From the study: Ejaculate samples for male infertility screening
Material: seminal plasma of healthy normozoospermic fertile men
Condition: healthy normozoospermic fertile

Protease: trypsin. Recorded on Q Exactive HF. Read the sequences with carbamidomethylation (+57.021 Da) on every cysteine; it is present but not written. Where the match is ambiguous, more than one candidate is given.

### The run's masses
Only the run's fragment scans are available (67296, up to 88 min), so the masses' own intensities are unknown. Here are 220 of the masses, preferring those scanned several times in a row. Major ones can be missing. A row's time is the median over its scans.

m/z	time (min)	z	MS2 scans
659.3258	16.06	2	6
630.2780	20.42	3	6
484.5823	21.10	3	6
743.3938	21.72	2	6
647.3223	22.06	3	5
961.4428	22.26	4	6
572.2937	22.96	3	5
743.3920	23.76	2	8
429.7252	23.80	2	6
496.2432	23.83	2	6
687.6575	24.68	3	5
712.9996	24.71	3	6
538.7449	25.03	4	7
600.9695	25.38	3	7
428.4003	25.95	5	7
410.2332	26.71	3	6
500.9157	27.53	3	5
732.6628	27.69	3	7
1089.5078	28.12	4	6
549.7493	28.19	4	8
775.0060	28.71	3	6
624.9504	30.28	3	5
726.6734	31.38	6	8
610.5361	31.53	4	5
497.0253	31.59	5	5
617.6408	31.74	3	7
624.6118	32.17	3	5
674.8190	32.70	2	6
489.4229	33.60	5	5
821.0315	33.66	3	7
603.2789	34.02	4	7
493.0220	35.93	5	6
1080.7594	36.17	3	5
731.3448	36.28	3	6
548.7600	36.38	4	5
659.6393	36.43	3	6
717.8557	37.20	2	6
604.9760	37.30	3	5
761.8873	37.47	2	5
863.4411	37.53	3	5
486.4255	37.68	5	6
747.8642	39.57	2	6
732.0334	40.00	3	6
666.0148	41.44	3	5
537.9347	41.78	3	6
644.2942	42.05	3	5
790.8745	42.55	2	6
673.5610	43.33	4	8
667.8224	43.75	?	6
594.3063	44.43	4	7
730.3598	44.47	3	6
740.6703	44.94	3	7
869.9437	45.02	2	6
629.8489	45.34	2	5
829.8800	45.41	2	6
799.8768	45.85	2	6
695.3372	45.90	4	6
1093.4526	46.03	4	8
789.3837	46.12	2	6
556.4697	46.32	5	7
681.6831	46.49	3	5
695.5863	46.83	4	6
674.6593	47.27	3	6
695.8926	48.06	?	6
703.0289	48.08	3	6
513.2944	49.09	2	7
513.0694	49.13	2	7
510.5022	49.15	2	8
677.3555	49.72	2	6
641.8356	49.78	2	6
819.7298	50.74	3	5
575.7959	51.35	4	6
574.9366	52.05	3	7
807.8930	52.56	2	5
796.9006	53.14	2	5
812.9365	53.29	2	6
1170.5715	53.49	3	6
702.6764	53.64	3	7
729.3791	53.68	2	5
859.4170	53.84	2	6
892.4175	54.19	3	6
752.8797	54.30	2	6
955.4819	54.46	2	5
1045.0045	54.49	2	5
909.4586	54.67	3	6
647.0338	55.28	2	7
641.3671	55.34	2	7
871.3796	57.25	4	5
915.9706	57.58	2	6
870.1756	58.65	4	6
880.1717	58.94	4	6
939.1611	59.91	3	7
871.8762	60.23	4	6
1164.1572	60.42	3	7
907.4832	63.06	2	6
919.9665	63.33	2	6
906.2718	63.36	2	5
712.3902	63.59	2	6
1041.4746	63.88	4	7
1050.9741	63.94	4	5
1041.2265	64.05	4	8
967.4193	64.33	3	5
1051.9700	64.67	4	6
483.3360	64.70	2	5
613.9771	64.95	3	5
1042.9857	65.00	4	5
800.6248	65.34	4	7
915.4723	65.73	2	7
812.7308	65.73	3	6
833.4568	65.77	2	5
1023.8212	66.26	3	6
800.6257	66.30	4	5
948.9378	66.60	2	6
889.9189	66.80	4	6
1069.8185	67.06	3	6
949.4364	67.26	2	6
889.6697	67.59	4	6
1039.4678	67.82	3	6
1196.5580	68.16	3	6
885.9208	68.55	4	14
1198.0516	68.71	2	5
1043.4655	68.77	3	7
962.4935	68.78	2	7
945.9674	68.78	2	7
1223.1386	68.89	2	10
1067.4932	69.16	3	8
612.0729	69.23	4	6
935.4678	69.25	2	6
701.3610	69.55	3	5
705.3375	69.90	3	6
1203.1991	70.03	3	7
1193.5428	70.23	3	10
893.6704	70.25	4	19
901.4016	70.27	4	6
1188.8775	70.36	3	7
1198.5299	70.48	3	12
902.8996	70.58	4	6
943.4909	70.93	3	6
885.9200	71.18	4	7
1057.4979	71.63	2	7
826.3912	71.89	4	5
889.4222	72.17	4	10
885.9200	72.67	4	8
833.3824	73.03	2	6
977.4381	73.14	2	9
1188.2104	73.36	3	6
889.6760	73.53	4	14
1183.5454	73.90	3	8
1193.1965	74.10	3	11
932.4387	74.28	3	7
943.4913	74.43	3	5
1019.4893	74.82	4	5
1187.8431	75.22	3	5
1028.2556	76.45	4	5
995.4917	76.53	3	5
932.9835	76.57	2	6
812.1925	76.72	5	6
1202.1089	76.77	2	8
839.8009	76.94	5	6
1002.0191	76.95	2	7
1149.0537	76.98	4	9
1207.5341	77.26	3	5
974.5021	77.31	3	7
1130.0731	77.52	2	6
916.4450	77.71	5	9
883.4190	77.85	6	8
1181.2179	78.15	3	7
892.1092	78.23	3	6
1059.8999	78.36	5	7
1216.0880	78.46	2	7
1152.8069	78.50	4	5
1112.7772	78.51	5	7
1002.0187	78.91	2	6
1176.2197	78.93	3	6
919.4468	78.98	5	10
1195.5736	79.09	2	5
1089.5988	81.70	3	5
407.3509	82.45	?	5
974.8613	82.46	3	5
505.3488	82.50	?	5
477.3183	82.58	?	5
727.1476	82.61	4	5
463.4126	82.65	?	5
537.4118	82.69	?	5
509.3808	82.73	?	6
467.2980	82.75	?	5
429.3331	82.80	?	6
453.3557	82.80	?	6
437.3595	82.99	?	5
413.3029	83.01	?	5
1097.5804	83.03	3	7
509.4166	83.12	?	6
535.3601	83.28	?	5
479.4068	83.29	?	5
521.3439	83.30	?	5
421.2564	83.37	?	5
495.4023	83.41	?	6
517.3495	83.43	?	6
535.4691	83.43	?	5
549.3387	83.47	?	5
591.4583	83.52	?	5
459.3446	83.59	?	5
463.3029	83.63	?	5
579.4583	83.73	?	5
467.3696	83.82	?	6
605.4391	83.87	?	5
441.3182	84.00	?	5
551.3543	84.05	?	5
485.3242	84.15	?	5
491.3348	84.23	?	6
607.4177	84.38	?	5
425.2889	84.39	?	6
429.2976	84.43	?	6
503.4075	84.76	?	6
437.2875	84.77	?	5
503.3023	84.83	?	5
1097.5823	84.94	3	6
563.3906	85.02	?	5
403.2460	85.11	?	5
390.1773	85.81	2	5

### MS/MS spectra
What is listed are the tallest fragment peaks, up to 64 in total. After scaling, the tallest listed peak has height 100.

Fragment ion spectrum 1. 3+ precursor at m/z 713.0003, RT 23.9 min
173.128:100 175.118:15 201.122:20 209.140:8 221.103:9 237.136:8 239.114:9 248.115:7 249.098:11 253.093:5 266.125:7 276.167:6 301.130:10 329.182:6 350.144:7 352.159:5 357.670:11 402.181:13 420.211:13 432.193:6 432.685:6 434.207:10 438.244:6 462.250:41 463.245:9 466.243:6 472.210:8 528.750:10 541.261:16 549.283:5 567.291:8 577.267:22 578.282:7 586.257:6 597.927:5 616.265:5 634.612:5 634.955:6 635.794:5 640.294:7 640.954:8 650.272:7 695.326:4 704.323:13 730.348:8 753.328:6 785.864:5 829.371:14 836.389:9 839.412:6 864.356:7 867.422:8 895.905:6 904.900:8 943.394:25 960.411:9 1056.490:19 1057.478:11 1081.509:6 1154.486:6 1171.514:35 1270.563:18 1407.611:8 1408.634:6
Best candidate: SIQHTYHVDINDHDWTR, firm
Peaks accounted for:
a2	173.128
y1	175.118
b2	201.122
int(HV-28)	209.140
int(HT-18)	221.103
int(HV)	237.136
int(HT)	239.114
int(DH)	253.093
int(QH)	266.125
y2	276.167
int(YH)	301.130
b3	329.182
int(HVD)	352.159
y5^2	357.670
int(HTY)	402.181
b7^2	434.207
a4	438.244
y3	462.250
b4	466.243
y7^2	472.210
y8^2	528.750
b9^2	541.261
b5-18	549.283
b5	567.291
y4	577.267
y9^2	586.257
y10^2	635.794
y11-18^2	695.326
y11^2	704.323
b6	730.348
y12^2	785.864
y6	829.371
y13^2	836.389
a7	839.412
b7	867.422
y14-18^2	895.905
y14^2	904.900
y7	943.394
y15-17^2	960.411
y8	1056.490
b9	1081.509
y9-17	1154.486
y9	1171.514
y10	1270.563

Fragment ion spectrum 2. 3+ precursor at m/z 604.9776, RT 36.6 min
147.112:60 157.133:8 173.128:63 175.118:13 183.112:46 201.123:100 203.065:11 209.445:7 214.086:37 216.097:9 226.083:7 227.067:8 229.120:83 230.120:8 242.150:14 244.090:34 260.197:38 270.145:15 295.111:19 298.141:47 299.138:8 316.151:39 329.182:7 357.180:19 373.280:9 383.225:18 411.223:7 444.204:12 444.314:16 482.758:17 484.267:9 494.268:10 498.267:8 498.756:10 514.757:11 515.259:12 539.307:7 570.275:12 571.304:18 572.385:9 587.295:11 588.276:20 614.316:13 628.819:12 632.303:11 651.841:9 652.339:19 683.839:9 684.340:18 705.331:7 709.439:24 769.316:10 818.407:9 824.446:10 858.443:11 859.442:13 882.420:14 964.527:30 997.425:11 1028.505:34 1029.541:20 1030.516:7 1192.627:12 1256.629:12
Best candidate: LDSLQDIGM[Oxidation]DHQALLK, firm
Peaks accounted for:
y1	147.112
a2	201.123
int(DS)	203.065
int(QD-28)	216.097
b2	229.120
b2 13C	230.120
int(LQ)	242.150
int(QD)	244.090
y2	260.197
b3-18	298.141
b3	316.151
int(SLQ)	329.182
y3	373.280
b4-18	411.223
y4	444.314
y9^2	514.757
y9^2 13C	515.259
y10-64^2	539.307
y10^2	571.304
y5	572.385
y11^2	628.819
y12-18^2	683.839
y12-17^2	684.340
y6	709.439
y9	1028.505
y11-64	1192.627
y11	1256.629

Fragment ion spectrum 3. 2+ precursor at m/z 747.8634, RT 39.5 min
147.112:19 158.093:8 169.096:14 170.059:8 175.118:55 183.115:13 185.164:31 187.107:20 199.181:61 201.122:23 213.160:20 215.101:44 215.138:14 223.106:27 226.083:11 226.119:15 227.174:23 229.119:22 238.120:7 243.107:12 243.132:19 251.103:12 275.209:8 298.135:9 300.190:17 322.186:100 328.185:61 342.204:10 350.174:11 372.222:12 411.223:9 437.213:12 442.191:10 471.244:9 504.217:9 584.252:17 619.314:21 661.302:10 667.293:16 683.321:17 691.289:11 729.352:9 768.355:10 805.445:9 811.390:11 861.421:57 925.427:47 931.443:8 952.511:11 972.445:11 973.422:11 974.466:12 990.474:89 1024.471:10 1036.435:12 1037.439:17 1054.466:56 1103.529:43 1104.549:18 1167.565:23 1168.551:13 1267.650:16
Best candidate: VDIIENQVM[Oxidation]DFR, firm
Peaks accounted for:
y1-17	158.093
y1	175.118
a2	187.107
b2	215.101
a3	300.190
y2	322.186
b3	328.185
int(DII)	342.204
y3	437.213
int(DIIE)	471.244
y4	584.252
y5	683.321
y6	811.390
y7-64	861.421
y7	925.427
y8-64	990.474
y8-18	1036.435
y8-17	1037.439
y8	1054.466
y9	1167.565

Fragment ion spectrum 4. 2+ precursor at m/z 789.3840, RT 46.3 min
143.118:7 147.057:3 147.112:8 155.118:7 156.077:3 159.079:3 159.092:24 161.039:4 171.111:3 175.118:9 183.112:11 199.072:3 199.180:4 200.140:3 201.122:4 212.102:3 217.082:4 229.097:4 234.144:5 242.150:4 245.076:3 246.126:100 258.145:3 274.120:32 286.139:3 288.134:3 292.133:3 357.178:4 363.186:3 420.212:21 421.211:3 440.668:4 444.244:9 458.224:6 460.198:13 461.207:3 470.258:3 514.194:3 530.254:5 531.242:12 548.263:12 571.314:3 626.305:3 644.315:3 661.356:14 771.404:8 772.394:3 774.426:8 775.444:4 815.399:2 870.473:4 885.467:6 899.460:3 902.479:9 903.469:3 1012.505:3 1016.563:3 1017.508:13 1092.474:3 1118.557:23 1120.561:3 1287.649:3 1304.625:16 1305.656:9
Best candidate: CLWTDQLLQGSEK, firm
Peaks accounted for:
y1	147.112
Imm-W	159.092
int(TD-18)	199.072
int(TD)	217.082
int(QL)	242.150
a2	246.126
y2-18	258.145
b2	274.120
int(WT)	288.134
y3	363.186
y4	420.212
int(TDQL)	458.224
b3	460.198
int(DQLL)	470.258
y5-18	530.254
y5-17	531.242
y5	548.263
y6-17	644.315
y6	661.356
y7	774.426
y8-17	885.467
y8	902.479
b8-18	1012.505
y9	1017.508
y10	1118.557
y11	1304.625

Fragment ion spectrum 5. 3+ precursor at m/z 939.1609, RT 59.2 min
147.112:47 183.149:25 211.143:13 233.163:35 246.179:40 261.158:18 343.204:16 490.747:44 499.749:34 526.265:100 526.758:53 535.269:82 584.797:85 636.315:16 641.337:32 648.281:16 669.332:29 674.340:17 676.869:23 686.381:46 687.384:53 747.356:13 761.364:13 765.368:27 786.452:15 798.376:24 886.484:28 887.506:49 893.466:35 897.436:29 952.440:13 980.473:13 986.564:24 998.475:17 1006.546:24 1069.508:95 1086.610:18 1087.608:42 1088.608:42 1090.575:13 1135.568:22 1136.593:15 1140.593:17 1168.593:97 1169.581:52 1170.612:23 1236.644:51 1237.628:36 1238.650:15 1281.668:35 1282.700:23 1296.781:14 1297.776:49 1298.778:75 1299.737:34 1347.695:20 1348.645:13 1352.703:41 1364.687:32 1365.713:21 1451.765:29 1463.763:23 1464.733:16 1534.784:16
Best candidate: SVRPNDEVTAVLAVQTELKECMVVK, firm
Peaks accounted for:
y1	147.112
y2	246.179
b3	343.204
b9-18^2	490.747
b9^2	499.749
b10-18^2	526.265
b10-17^2	526.758
b10^2	535.269
b11^2	584.797
y5	636.315
b12^2	641.337
b6	669.332
y11-17^2	674.340
b13^2	676.869
y6-18	747.356
y6	765.368
b7	798.376
y7	893.466
b8	897.436
b9-18	980.473
b9	998.475
y8	1006.546
b10	1069.508
b20^2	1090.575
y9	1135.568
a11	1140.593
b11	1168.593
b21^2	1170.612
y10	1236.644
b12	1281.668
b13	1352.703
y11	1364.687
b14	1451.765
y12	1463.763
y13	1534.784

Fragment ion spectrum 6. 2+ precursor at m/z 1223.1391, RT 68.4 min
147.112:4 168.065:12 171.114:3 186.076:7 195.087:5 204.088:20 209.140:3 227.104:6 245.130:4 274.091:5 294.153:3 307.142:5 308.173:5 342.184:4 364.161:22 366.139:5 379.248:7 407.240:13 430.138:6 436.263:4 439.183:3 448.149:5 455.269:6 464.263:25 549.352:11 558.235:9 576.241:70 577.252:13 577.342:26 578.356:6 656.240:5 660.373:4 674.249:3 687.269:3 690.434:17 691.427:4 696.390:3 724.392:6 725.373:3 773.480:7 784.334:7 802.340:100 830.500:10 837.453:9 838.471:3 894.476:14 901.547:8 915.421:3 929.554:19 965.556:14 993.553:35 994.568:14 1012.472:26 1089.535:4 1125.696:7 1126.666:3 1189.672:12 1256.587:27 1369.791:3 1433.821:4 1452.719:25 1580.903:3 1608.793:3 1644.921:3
Best candidate: AVVHGILM[Oxidation]GVPVPFPIPEPDGCK, firm
Peaks accounted for:
y1	147.112
b2	171.114
int(HG)	195.087
int(VHG)	294.153
y2	307.142
int(HGI)	308.173
y3	364.161
b4	407.240
int(PDGC)	430.138
a5	436.263
int(PEPD)	439.183
b5	464.263
a6	549.352
y5-18	558.235
y5	576.241
b6	577.342
y6-18	687.269
b7	690.434
y7-18	784.334
y7	802.340
b8	837.453
b9	894.476
y8	915.421
b10-64	929.554
a10	965.556
b10	993.553
y9	1012.472
b12	1189.672
y11	1256.587
b14-64	1369.791
b14	1433.821
y13	1452.719
y15	1608.793

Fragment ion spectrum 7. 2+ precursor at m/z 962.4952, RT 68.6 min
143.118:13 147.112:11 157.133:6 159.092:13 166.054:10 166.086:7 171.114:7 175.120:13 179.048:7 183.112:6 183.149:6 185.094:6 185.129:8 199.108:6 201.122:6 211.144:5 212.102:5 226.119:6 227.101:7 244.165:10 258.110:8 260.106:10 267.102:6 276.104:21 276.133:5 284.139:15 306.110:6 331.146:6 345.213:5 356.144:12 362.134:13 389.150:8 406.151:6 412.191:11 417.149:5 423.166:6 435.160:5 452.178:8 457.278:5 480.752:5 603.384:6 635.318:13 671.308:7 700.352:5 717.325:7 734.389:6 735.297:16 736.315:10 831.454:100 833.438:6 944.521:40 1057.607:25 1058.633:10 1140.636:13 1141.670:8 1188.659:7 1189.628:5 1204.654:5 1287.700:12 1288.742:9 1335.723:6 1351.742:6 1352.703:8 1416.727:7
Best candidate: LAM[Oxidation]QEFMILPVGAANFR, good; else LAMQEFM[Oxidation]ILPVGAANFR, speculative
Peaks accounted for, taking the likeliest candidate:
a2	157.133
y1	175.120
b2	185.129
y6	635.318
y7	734.389
y8	831.454
y9	944.521
y10	1057.607
y11	1188.659
y12	1335.723

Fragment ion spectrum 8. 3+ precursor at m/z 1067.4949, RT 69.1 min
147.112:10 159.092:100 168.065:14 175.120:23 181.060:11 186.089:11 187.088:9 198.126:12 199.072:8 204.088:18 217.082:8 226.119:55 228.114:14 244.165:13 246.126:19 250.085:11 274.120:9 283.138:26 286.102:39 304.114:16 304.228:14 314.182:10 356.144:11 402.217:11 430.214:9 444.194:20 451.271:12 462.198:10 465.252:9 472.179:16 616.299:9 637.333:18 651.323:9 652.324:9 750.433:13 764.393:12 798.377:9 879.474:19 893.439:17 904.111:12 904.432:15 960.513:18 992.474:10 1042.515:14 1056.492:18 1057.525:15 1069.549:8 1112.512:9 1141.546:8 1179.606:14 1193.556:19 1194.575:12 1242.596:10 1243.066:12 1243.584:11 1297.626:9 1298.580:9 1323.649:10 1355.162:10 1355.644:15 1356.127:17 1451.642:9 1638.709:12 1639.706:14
Best candidate: ESSWPQGFGQLTQLGM[Oxidation]EQ[Deamidated]HYELGEYIR, tentative; else ESSWPQGFGQLTQ[Deamidated]LGM[Oxidation]EQHYELGEYIR, speculative; else ESSWPQGFGQ[Deamidated]LTQLGM[Oxidation]EQHYELGEYIR, speculative
Peaks accounted for, taking the likeliest candidate:
Imm-W	159.092
y1	175.120
b2-18	199.072
b2	217.082
b3-18	286.102
b3	304.114
y3	451.271
b4-18	472.179
y5	637.333
y7	879.474
y16^2	992.474
y8	1042.515
y19^2	1141.546
y21^2	1243.584
y23^2	1356.127

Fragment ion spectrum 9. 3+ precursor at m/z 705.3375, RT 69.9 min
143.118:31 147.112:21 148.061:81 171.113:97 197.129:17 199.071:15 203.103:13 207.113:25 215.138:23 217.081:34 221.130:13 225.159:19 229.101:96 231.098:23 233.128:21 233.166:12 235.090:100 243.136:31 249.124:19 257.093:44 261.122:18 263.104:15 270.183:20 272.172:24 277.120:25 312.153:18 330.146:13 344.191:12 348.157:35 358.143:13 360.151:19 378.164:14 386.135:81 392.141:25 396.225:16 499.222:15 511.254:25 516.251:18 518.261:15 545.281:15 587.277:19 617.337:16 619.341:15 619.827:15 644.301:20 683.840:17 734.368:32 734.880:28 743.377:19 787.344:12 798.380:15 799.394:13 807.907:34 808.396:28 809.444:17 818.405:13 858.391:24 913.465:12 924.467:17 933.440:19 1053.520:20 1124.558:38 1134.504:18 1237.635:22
Best candidate: VAVPYSPAAGVDFELESFSE, fair
Peaks accounted for:
a2	143.118
y1	148.061
b2	171.113
y2-18	217.081
y2	235.090
b3	270.183
int(PYS-18)	330.146
int(PYS)	348.157
int(PAAGV)	396.225
int(PAAGVD)	511.254
int(PYSPA)	516.251
b6	617.337
b10	913.465

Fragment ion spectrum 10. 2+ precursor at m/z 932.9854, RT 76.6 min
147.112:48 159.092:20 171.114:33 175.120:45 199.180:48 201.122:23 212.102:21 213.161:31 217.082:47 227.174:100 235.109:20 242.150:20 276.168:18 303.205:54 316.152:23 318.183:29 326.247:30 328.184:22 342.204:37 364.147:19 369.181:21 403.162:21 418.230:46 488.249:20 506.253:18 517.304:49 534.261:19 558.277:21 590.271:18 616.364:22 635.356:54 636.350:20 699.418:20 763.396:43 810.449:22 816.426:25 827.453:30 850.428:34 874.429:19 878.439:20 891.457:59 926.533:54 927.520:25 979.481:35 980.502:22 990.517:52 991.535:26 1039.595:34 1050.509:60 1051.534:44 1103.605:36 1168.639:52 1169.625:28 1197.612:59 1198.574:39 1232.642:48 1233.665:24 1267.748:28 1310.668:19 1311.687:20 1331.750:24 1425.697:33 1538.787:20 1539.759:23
Best candidate: LGFSEVELVQM[Oxidation]VVDGVK, good
Peaks accounted for:
y1	147.112
b2	171.114
y3	303.205
int(SEV)	316.152
b3	318.183
int(VEL)	342.204
y4	418.230
int(LVQM[Oxidation])	488.249
y5	517.304
b5	534.261
y6	616.364
y7	763.396
y8-17	874.429
y8	891.457
y9-64	926.533
y9	990.517
y10	1103.605
y11	1232.642
y12	1331.750

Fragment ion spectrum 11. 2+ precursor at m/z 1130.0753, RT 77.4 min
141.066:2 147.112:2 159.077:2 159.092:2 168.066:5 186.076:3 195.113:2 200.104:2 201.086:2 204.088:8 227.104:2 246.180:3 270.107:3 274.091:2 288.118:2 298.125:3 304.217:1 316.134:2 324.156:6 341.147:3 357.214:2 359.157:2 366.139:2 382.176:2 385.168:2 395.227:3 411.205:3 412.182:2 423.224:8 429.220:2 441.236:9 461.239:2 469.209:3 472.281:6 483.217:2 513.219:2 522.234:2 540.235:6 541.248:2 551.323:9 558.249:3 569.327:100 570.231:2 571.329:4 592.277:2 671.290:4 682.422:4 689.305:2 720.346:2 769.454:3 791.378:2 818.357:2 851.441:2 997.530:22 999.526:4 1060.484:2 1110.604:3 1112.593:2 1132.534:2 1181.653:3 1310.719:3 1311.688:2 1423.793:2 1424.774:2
Best candidate: GTEAAGAMFLEAIPMSIPPEVK, firm
Peaks accounted for:
b2-18	141.066
y1	147.112
b2	159.077
int(PP)	195.113
int(AAG)	200.104
int(EA)	201.086
int(PE)	227.104
y2	246.180
b3-18	270.107
b3	288.118
int(PMS)	316.134
int(PPE)	324.156
b4-18	341.147
y3-18	357.214
b4	359.157
int(SIPP)	395.227
b5-18	412.182
int(PPEV)	423.224
int(FLEA)	461.239
b6-18	469.209
y4	472.281
b7-18	540.235
y5-18	551.323
b7	558.249
y5	569.327
b8-18	671.290
y6	682.422
b8	689.305
y7	769.454
b9-18	818.357
y15^2	851.441
y9	997.530
b11-18	1060.484
y10	1110.604
y11	1181.653
y12	1310.719
y13	1423.793

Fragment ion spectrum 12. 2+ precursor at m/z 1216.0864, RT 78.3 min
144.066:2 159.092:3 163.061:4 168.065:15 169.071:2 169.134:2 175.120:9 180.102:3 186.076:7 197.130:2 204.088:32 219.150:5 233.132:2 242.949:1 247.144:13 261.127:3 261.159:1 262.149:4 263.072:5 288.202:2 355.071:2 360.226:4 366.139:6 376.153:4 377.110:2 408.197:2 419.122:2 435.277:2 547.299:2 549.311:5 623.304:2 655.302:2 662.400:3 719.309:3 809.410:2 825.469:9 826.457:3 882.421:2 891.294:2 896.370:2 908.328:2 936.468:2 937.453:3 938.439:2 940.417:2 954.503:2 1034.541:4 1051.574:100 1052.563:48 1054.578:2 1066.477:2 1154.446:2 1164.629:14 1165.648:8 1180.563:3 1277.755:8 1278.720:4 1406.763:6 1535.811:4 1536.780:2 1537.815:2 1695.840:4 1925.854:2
Best candidate: VFIM[Oxidation]DNCEELIPEYLNFIR, firm
Peaks accounted for:
y1	175.120
a2	219.150
int(IM[Oxidation]-28)	233.132
b2	247.144
int(IM[Oxidation])	261.127
int(FI)	261.159
int(M[Oxidation]D)	263.072
y2	288.202
b3	360.226
int(IM[Oxidation]D)	376.153
int(M[Oxidation]DN)	377.110
int(FIM[Oxidation])	408.197
int(CEE)	419.122
y3	435.277
y4	549.311
y5	662.400
b6-17	719.309
y6	825.469
b7	896.370
y7	954.503
y8-17	1034.541
y8	1051.574
b9	1154.446
y9	1164.629
y11	1406.763
y12	1535.811
y13	1695.840

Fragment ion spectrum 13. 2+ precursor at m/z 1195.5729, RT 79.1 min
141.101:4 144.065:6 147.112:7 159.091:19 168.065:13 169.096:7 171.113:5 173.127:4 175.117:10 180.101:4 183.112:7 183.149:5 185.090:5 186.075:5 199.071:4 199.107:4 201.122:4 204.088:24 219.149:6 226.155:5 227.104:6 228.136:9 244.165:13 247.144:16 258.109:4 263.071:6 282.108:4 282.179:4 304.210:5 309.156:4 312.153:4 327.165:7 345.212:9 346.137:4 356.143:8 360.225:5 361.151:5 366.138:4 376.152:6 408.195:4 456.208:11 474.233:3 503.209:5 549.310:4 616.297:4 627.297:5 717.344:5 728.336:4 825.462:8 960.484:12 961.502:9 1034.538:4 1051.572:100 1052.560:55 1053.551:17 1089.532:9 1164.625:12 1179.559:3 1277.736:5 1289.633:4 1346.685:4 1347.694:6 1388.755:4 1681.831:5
Best candidate: VFIM[Oxidation]DSCDELIPEYLNFIR, firm
Peaks accounted for:
y1	175.117
a2	219.149
b2	247.144
b3	360.225
int(IM[Oxidation]D)	376.152
int(FIM[Oxidation])	408.195
y4	549.310
y6	825.462
y8-17	1034.538
y8	1051.572
y9	1164.625
y10	1277.736
y11-18	1388.755
y13	1681.831

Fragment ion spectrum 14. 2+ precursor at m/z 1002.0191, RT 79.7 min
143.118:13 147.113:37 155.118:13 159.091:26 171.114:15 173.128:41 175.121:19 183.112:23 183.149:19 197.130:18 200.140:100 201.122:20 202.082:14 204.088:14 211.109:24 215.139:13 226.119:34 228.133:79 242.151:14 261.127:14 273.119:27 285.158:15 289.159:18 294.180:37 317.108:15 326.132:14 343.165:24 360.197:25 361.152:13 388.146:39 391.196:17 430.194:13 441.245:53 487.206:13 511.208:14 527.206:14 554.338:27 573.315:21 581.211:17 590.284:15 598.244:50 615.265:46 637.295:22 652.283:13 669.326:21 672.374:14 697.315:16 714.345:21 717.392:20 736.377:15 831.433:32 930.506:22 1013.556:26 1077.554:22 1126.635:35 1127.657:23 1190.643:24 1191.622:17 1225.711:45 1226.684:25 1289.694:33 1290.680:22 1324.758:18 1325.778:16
Best candidate: NLDSNAVVIM[Oxidation]VNYIFFK, firm
Peaks accounted for:
int(AV-28)	143.118
y1	147.113
int(AV)	171.114
a2	200.140
int(SN)	202.082
b2-17	211.109
b2	228.133
int(IM[Oxidation])	261.127
int(SNA)	273.119
y2	294.180
int(DSN)	317.108
b3-17	326.132
b3	343.165
int(VIM[Oxidation])	360.197
int(M[Oxidation]VN)	361.152
int(DSNA)	388.146
int(NYI)	391.196
b4	430.194
y3	441.245
b5-17	527.206
y4	554.338
b6-17	598.244
b6	615.265
b7-17	697.315
b7	714.345
y5	717.392
y6	831.433
y7	930.506
y8	1077.554
y9-64	1126.635
y9	1190.643
y10	1289.694
y11-64	1324.758

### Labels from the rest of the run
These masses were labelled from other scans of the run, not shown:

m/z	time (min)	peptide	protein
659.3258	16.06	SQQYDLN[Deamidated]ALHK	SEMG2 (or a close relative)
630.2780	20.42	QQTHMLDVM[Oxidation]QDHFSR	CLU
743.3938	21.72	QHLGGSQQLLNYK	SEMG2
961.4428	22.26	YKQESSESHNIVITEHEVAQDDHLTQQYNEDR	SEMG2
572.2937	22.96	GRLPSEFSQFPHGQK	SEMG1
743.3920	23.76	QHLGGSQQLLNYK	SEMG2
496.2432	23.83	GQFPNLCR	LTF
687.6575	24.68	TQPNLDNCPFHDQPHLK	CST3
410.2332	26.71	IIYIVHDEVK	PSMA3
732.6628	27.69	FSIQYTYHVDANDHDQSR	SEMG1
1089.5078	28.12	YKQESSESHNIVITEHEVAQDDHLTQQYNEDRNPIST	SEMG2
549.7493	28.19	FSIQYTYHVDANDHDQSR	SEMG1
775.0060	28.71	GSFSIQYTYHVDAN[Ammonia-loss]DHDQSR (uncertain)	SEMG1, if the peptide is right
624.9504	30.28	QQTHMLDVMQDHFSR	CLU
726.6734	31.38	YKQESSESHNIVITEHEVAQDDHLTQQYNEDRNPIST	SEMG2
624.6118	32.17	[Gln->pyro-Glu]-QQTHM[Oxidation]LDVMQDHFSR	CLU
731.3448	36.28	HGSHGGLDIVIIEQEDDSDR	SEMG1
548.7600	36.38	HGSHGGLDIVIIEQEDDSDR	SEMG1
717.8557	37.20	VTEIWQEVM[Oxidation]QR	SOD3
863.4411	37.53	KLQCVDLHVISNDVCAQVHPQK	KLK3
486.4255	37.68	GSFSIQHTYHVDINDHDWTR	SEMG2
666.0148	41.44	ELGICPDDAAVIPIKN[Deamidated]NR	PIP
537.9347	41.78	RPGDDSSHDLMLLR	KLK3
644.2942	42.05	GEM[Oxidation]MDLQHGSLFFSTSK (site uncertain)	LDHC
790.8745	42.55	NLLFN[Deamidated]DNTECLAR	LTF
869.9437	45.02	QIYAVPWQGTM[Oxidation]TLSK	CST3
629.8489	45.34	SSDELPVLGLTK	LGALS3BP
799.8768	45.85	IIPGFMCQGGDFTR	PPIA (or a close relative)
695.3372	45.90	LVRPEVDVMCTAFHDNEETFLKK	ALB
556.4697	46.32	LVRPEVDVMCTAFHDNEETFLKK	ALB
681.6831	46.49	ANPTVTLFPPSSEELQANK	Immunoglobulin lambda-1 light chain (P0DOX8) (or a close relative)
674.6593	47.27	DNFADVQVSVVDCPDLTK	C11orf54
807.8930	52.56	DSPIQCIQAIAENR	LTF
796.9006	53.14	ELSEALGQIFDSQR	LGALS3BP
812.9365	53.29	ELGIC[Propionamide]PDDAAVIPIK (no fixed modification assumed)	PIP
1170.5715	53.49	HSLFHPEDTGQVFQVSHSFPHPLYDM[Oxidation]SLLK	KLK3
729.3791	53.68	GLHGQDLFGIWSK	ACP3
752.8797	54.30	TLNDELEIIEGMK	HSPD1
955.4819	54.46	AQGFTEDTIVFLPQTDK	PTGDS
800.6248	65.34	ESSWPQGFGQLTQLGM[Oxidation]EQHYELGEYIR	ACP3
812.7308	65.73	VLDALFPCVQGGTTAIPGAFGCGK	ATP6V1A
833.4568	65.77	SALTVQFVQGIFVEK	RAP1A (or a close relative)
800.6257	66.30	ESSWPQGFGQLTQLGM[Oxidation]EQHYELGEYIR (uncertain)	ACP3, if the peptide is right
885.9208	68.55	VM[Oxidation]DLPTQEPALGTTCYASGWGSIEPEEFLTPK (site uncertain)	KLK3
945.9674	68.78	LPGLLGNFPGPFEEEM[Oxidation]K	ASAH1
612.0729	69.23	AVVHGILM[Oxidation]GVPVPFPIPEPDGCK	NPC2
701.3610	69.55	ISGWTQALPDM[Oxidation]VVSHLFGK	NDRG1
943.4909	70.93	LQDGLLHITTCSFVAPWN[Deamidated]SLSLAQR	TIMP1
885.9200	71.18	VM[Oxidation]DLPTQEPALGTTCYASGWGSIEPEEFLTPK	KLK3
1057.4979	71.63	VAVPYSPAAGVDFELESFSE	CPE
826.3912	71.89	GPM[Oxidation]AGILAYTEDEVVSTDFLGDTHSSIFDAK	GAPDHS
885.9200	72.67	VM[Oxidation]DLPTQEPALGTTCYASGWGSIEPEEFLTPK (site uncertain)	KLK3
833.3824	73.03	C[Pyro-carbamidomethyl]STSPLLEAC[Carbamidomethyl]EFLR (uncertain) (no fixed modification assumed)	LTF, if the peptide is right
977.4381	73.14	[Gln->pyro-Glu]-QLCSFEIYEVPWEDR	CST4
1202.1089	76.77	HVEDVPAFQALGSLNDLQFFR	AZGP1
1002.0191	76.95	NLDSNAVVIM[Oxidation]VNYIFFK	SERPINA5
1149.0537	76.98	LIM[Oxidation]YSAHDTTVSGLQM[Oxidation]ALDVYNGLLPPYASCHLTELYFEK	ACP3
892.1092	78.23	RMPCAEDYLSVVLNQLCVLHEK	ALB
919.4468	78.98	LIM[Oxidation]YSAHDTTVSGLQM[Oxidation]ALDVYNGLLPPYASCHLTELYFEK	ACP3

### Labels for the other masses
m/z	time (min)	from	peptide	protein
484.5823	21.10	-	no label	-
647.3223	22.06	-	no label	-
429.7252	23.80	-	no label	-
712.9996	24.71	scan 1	SIQHTYHVDINDHDWTR	SEMG2
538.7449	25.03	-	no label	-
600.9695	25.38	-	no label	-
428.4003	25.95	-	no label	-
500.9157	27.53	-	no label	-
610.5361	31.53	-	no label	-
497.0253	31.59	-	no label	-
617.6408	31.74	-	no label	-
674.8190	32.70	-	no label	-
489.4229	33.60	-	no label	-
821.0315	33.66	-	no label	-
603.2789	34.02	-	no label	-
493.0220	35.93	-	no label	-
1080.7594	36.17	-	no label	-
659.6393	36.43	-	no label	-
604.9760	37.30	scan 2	LDSLQDIGM[Oxidation]DHQALLK	NUCB2
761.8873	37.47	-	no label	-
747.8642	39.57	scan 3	VDIIENQVM[Oxidation]DFR	GSTM3
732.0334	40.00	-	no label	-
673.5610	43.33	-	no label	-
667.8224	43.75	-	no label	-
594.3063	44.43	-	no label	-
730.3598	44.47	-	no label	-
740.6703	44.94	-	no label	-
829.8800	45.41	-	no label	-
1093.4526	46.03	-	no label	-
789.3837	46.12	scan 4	CLWTDQLLQGSEK	TIMP1
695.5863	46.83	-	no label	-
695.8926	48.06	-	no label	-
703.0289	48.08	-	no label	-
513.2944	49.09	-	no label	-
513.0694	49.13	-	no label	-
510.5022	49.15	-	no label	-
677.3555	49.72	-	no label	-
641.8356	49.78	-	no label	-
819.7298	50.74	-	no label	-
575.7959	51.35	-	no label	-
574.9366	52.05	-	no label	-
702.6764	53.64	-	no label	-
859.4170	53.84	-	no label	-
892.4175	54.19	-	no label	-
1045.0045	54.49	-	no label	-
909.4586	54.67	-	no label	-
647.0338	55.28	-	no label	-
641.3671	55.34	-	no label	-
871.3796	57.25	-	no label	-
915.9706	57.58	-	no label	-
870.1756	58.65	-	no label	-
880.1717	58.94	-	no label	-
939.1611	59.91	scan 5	SVRPNDEVTAVLAVQTELKECMVVK	PIP
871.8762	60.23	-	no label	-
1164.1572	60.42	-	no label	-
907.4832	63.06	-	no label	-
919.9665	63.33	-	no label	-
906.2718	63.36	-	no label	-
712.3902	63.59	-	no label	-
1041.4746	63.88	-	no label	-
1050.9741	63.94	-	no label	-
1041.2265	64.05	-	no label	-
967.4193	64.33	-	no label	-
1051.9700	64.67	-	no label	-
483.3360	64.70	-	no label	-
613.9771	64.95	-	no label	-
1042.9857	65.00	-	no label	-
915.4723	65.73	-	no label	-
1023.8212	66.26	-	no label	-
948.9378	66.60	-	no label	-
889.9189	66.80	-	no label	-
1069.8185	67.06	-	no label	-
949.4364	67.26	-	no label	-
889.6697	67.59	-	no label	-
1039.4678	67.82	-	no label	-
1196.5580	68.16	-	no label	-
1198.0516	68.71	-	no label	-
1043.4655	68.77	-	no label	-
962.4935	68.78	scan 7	LAM[Oxidation]QEFMILPVGAANFR (site uncertain)	ENO1
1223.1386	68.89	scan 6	AVVHGILM[Oxidation]GVPVPFPIPEPDGCK	NPC2
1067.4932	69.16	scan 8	ESSWPQGFGQLTQLGM[Oxidation]EQ[Deamidated]HYELGEYIR (site uncertain)	ACP3
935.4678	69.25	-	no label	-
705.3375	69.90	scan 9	VAVPYSPAAGVDFELESFSE (uncertain)	CPE, if the peptide is right
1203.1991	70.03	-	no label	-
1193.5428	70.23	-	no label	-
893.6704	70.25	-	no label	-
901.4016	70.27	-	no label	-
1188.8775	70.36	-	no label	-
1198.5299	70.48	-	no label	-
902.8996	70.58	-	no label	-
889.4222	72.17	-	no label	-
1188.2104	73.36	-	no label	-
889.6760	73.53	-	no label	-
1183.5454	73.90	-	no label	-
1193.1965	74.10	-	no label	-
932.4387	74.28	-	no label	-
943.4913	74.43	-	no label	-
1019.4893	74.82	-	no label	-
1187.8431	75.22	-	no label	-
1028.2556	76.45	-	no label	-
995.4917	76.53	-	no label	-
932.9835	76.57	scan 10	LGFSEVELVQM[Oxidation]VVDGVK	CKB
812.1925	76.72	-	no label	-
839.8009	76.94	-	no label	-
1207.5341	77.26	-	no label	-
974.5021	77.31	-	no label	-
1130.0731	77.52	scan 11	GTEAAGAMFLEAIPMSIPPEVK	SERPINA1
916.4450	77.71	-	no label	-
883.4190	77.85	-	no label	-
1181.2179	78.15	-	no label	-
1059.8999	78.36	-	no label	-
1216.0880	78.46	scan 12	VFIM[Oxidation]DNCEELIPEYLNFIR	HSP90AA1
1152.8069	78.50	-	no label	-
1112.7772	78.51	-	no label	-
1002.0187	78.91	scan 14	NLDSNAVVIM[Oxidation]VNYIFFK	SERPINA5
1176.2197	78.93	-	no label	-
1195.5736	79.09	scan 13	VFIM[Oxidation]DSCDELIPEYLNFIR	HSP90AB1
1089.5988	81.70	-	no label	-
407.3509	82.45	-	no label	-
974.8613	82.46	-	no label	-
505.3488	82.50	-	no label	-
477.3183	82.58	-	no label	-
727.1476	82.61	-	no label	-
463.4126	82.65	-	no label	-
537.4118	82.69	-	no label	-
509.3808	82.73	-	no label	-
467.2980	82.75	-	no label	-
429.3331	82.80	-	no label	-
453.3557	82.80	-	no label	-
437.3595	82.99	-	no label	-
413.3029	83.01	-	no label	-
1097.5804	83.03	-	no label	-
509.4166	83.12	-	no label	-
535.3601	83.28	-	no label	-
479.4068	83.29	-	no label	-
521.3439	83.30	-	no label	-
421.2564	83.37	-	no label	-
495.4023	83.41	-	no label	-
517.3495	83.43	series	likely an ethoxylated polymer, in a series 44.026 Da apart in neutral mass	-
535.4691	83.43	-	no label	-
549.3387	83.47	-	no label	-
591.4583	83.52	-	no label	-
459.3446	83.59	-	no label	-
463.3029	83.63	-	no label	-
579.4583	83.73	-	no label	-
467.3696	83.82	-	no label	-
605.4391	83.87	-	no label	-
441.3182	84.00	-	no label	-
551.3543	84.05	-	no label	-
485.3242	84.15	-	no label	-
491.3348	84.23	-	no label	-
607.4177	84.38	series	likely an ethoxylated polymer, in a series 44.026 Da apart in neutral mass	-
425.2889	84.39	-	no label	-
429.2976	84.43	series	likely an ethoxylated polymer, in a series 44.026 Da apart in neutral mass	-
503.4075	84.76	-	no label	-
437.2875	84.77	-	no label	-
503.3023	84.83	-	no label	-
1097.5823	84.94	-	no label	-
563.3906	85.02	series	likely an ethoxylated polymer, in a series 44.026 Da apart in neutral mass	-
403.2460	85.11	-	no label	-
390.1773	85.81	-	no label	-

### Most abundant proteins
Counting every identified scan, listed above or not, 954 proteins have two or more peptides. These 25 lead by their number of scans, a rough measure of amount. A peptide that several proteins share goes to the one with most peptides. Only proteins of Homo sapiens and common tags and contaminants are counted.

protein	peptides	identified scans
Semenogelin-2 (SEMG2, Q02383)	151	1002
Prostate-specific antigen (KLK3, P07288)	104	766
Semenogelin-1 (SEMG1, P04279)	98	738
Prolactin-inducible protein (PIP, P12273)	49	625
Prostatic acid phosphatase (ACP3, P15309)	74	622
Albumin (ALB, P02768)	109	441
Lactotransferrin (LTF, P02788)	75	318
Clusterin (CLU, P10909)	39	259
Fibronectin (FN1, P02751)	104	256
Cystatin-S (CST4, P01036)	19	229
Zinc-alpha-2-glycoprotein (AZGP1, P25311)	41	214
Carboxypeptidase E (CPE, P16870)	52	157
Cystatin-C (CST3, P01034)	25	145
Protein-glutamine gamma-glutamyltransferase 4 (TGM4, P49221)	61	143
Plasma serine protease inhibitor (SERPINA5, P05154)	37	126
Mucin-6 (MUC6, Q6W4X9)	52	118
Alpha-1-antitrypsin (SERPINA1, P01009)	38	114
Aminopeptidase N (ANPEP, P15144)	43	111
Metalloproteinase inhibitor 1 (TIMP1, P01033)	27	110
NPC intracellular cholesterol transporter 2 (NPC2, P61916)	22	106
Glycodelin (PAEP, P09466)	16	104
Cysteine-rich secretory protein 1 (CRISP1, P54107)	23	85
Actin, cytoplasmic 2 (ACTG1, P63261)	23	82
Galectin-3-binding protein (LGALS3BP, Q08380)	36	79
Isocitrate dehydrogenase [NADP] cytoplasmic (IDH1, O75874)	28	75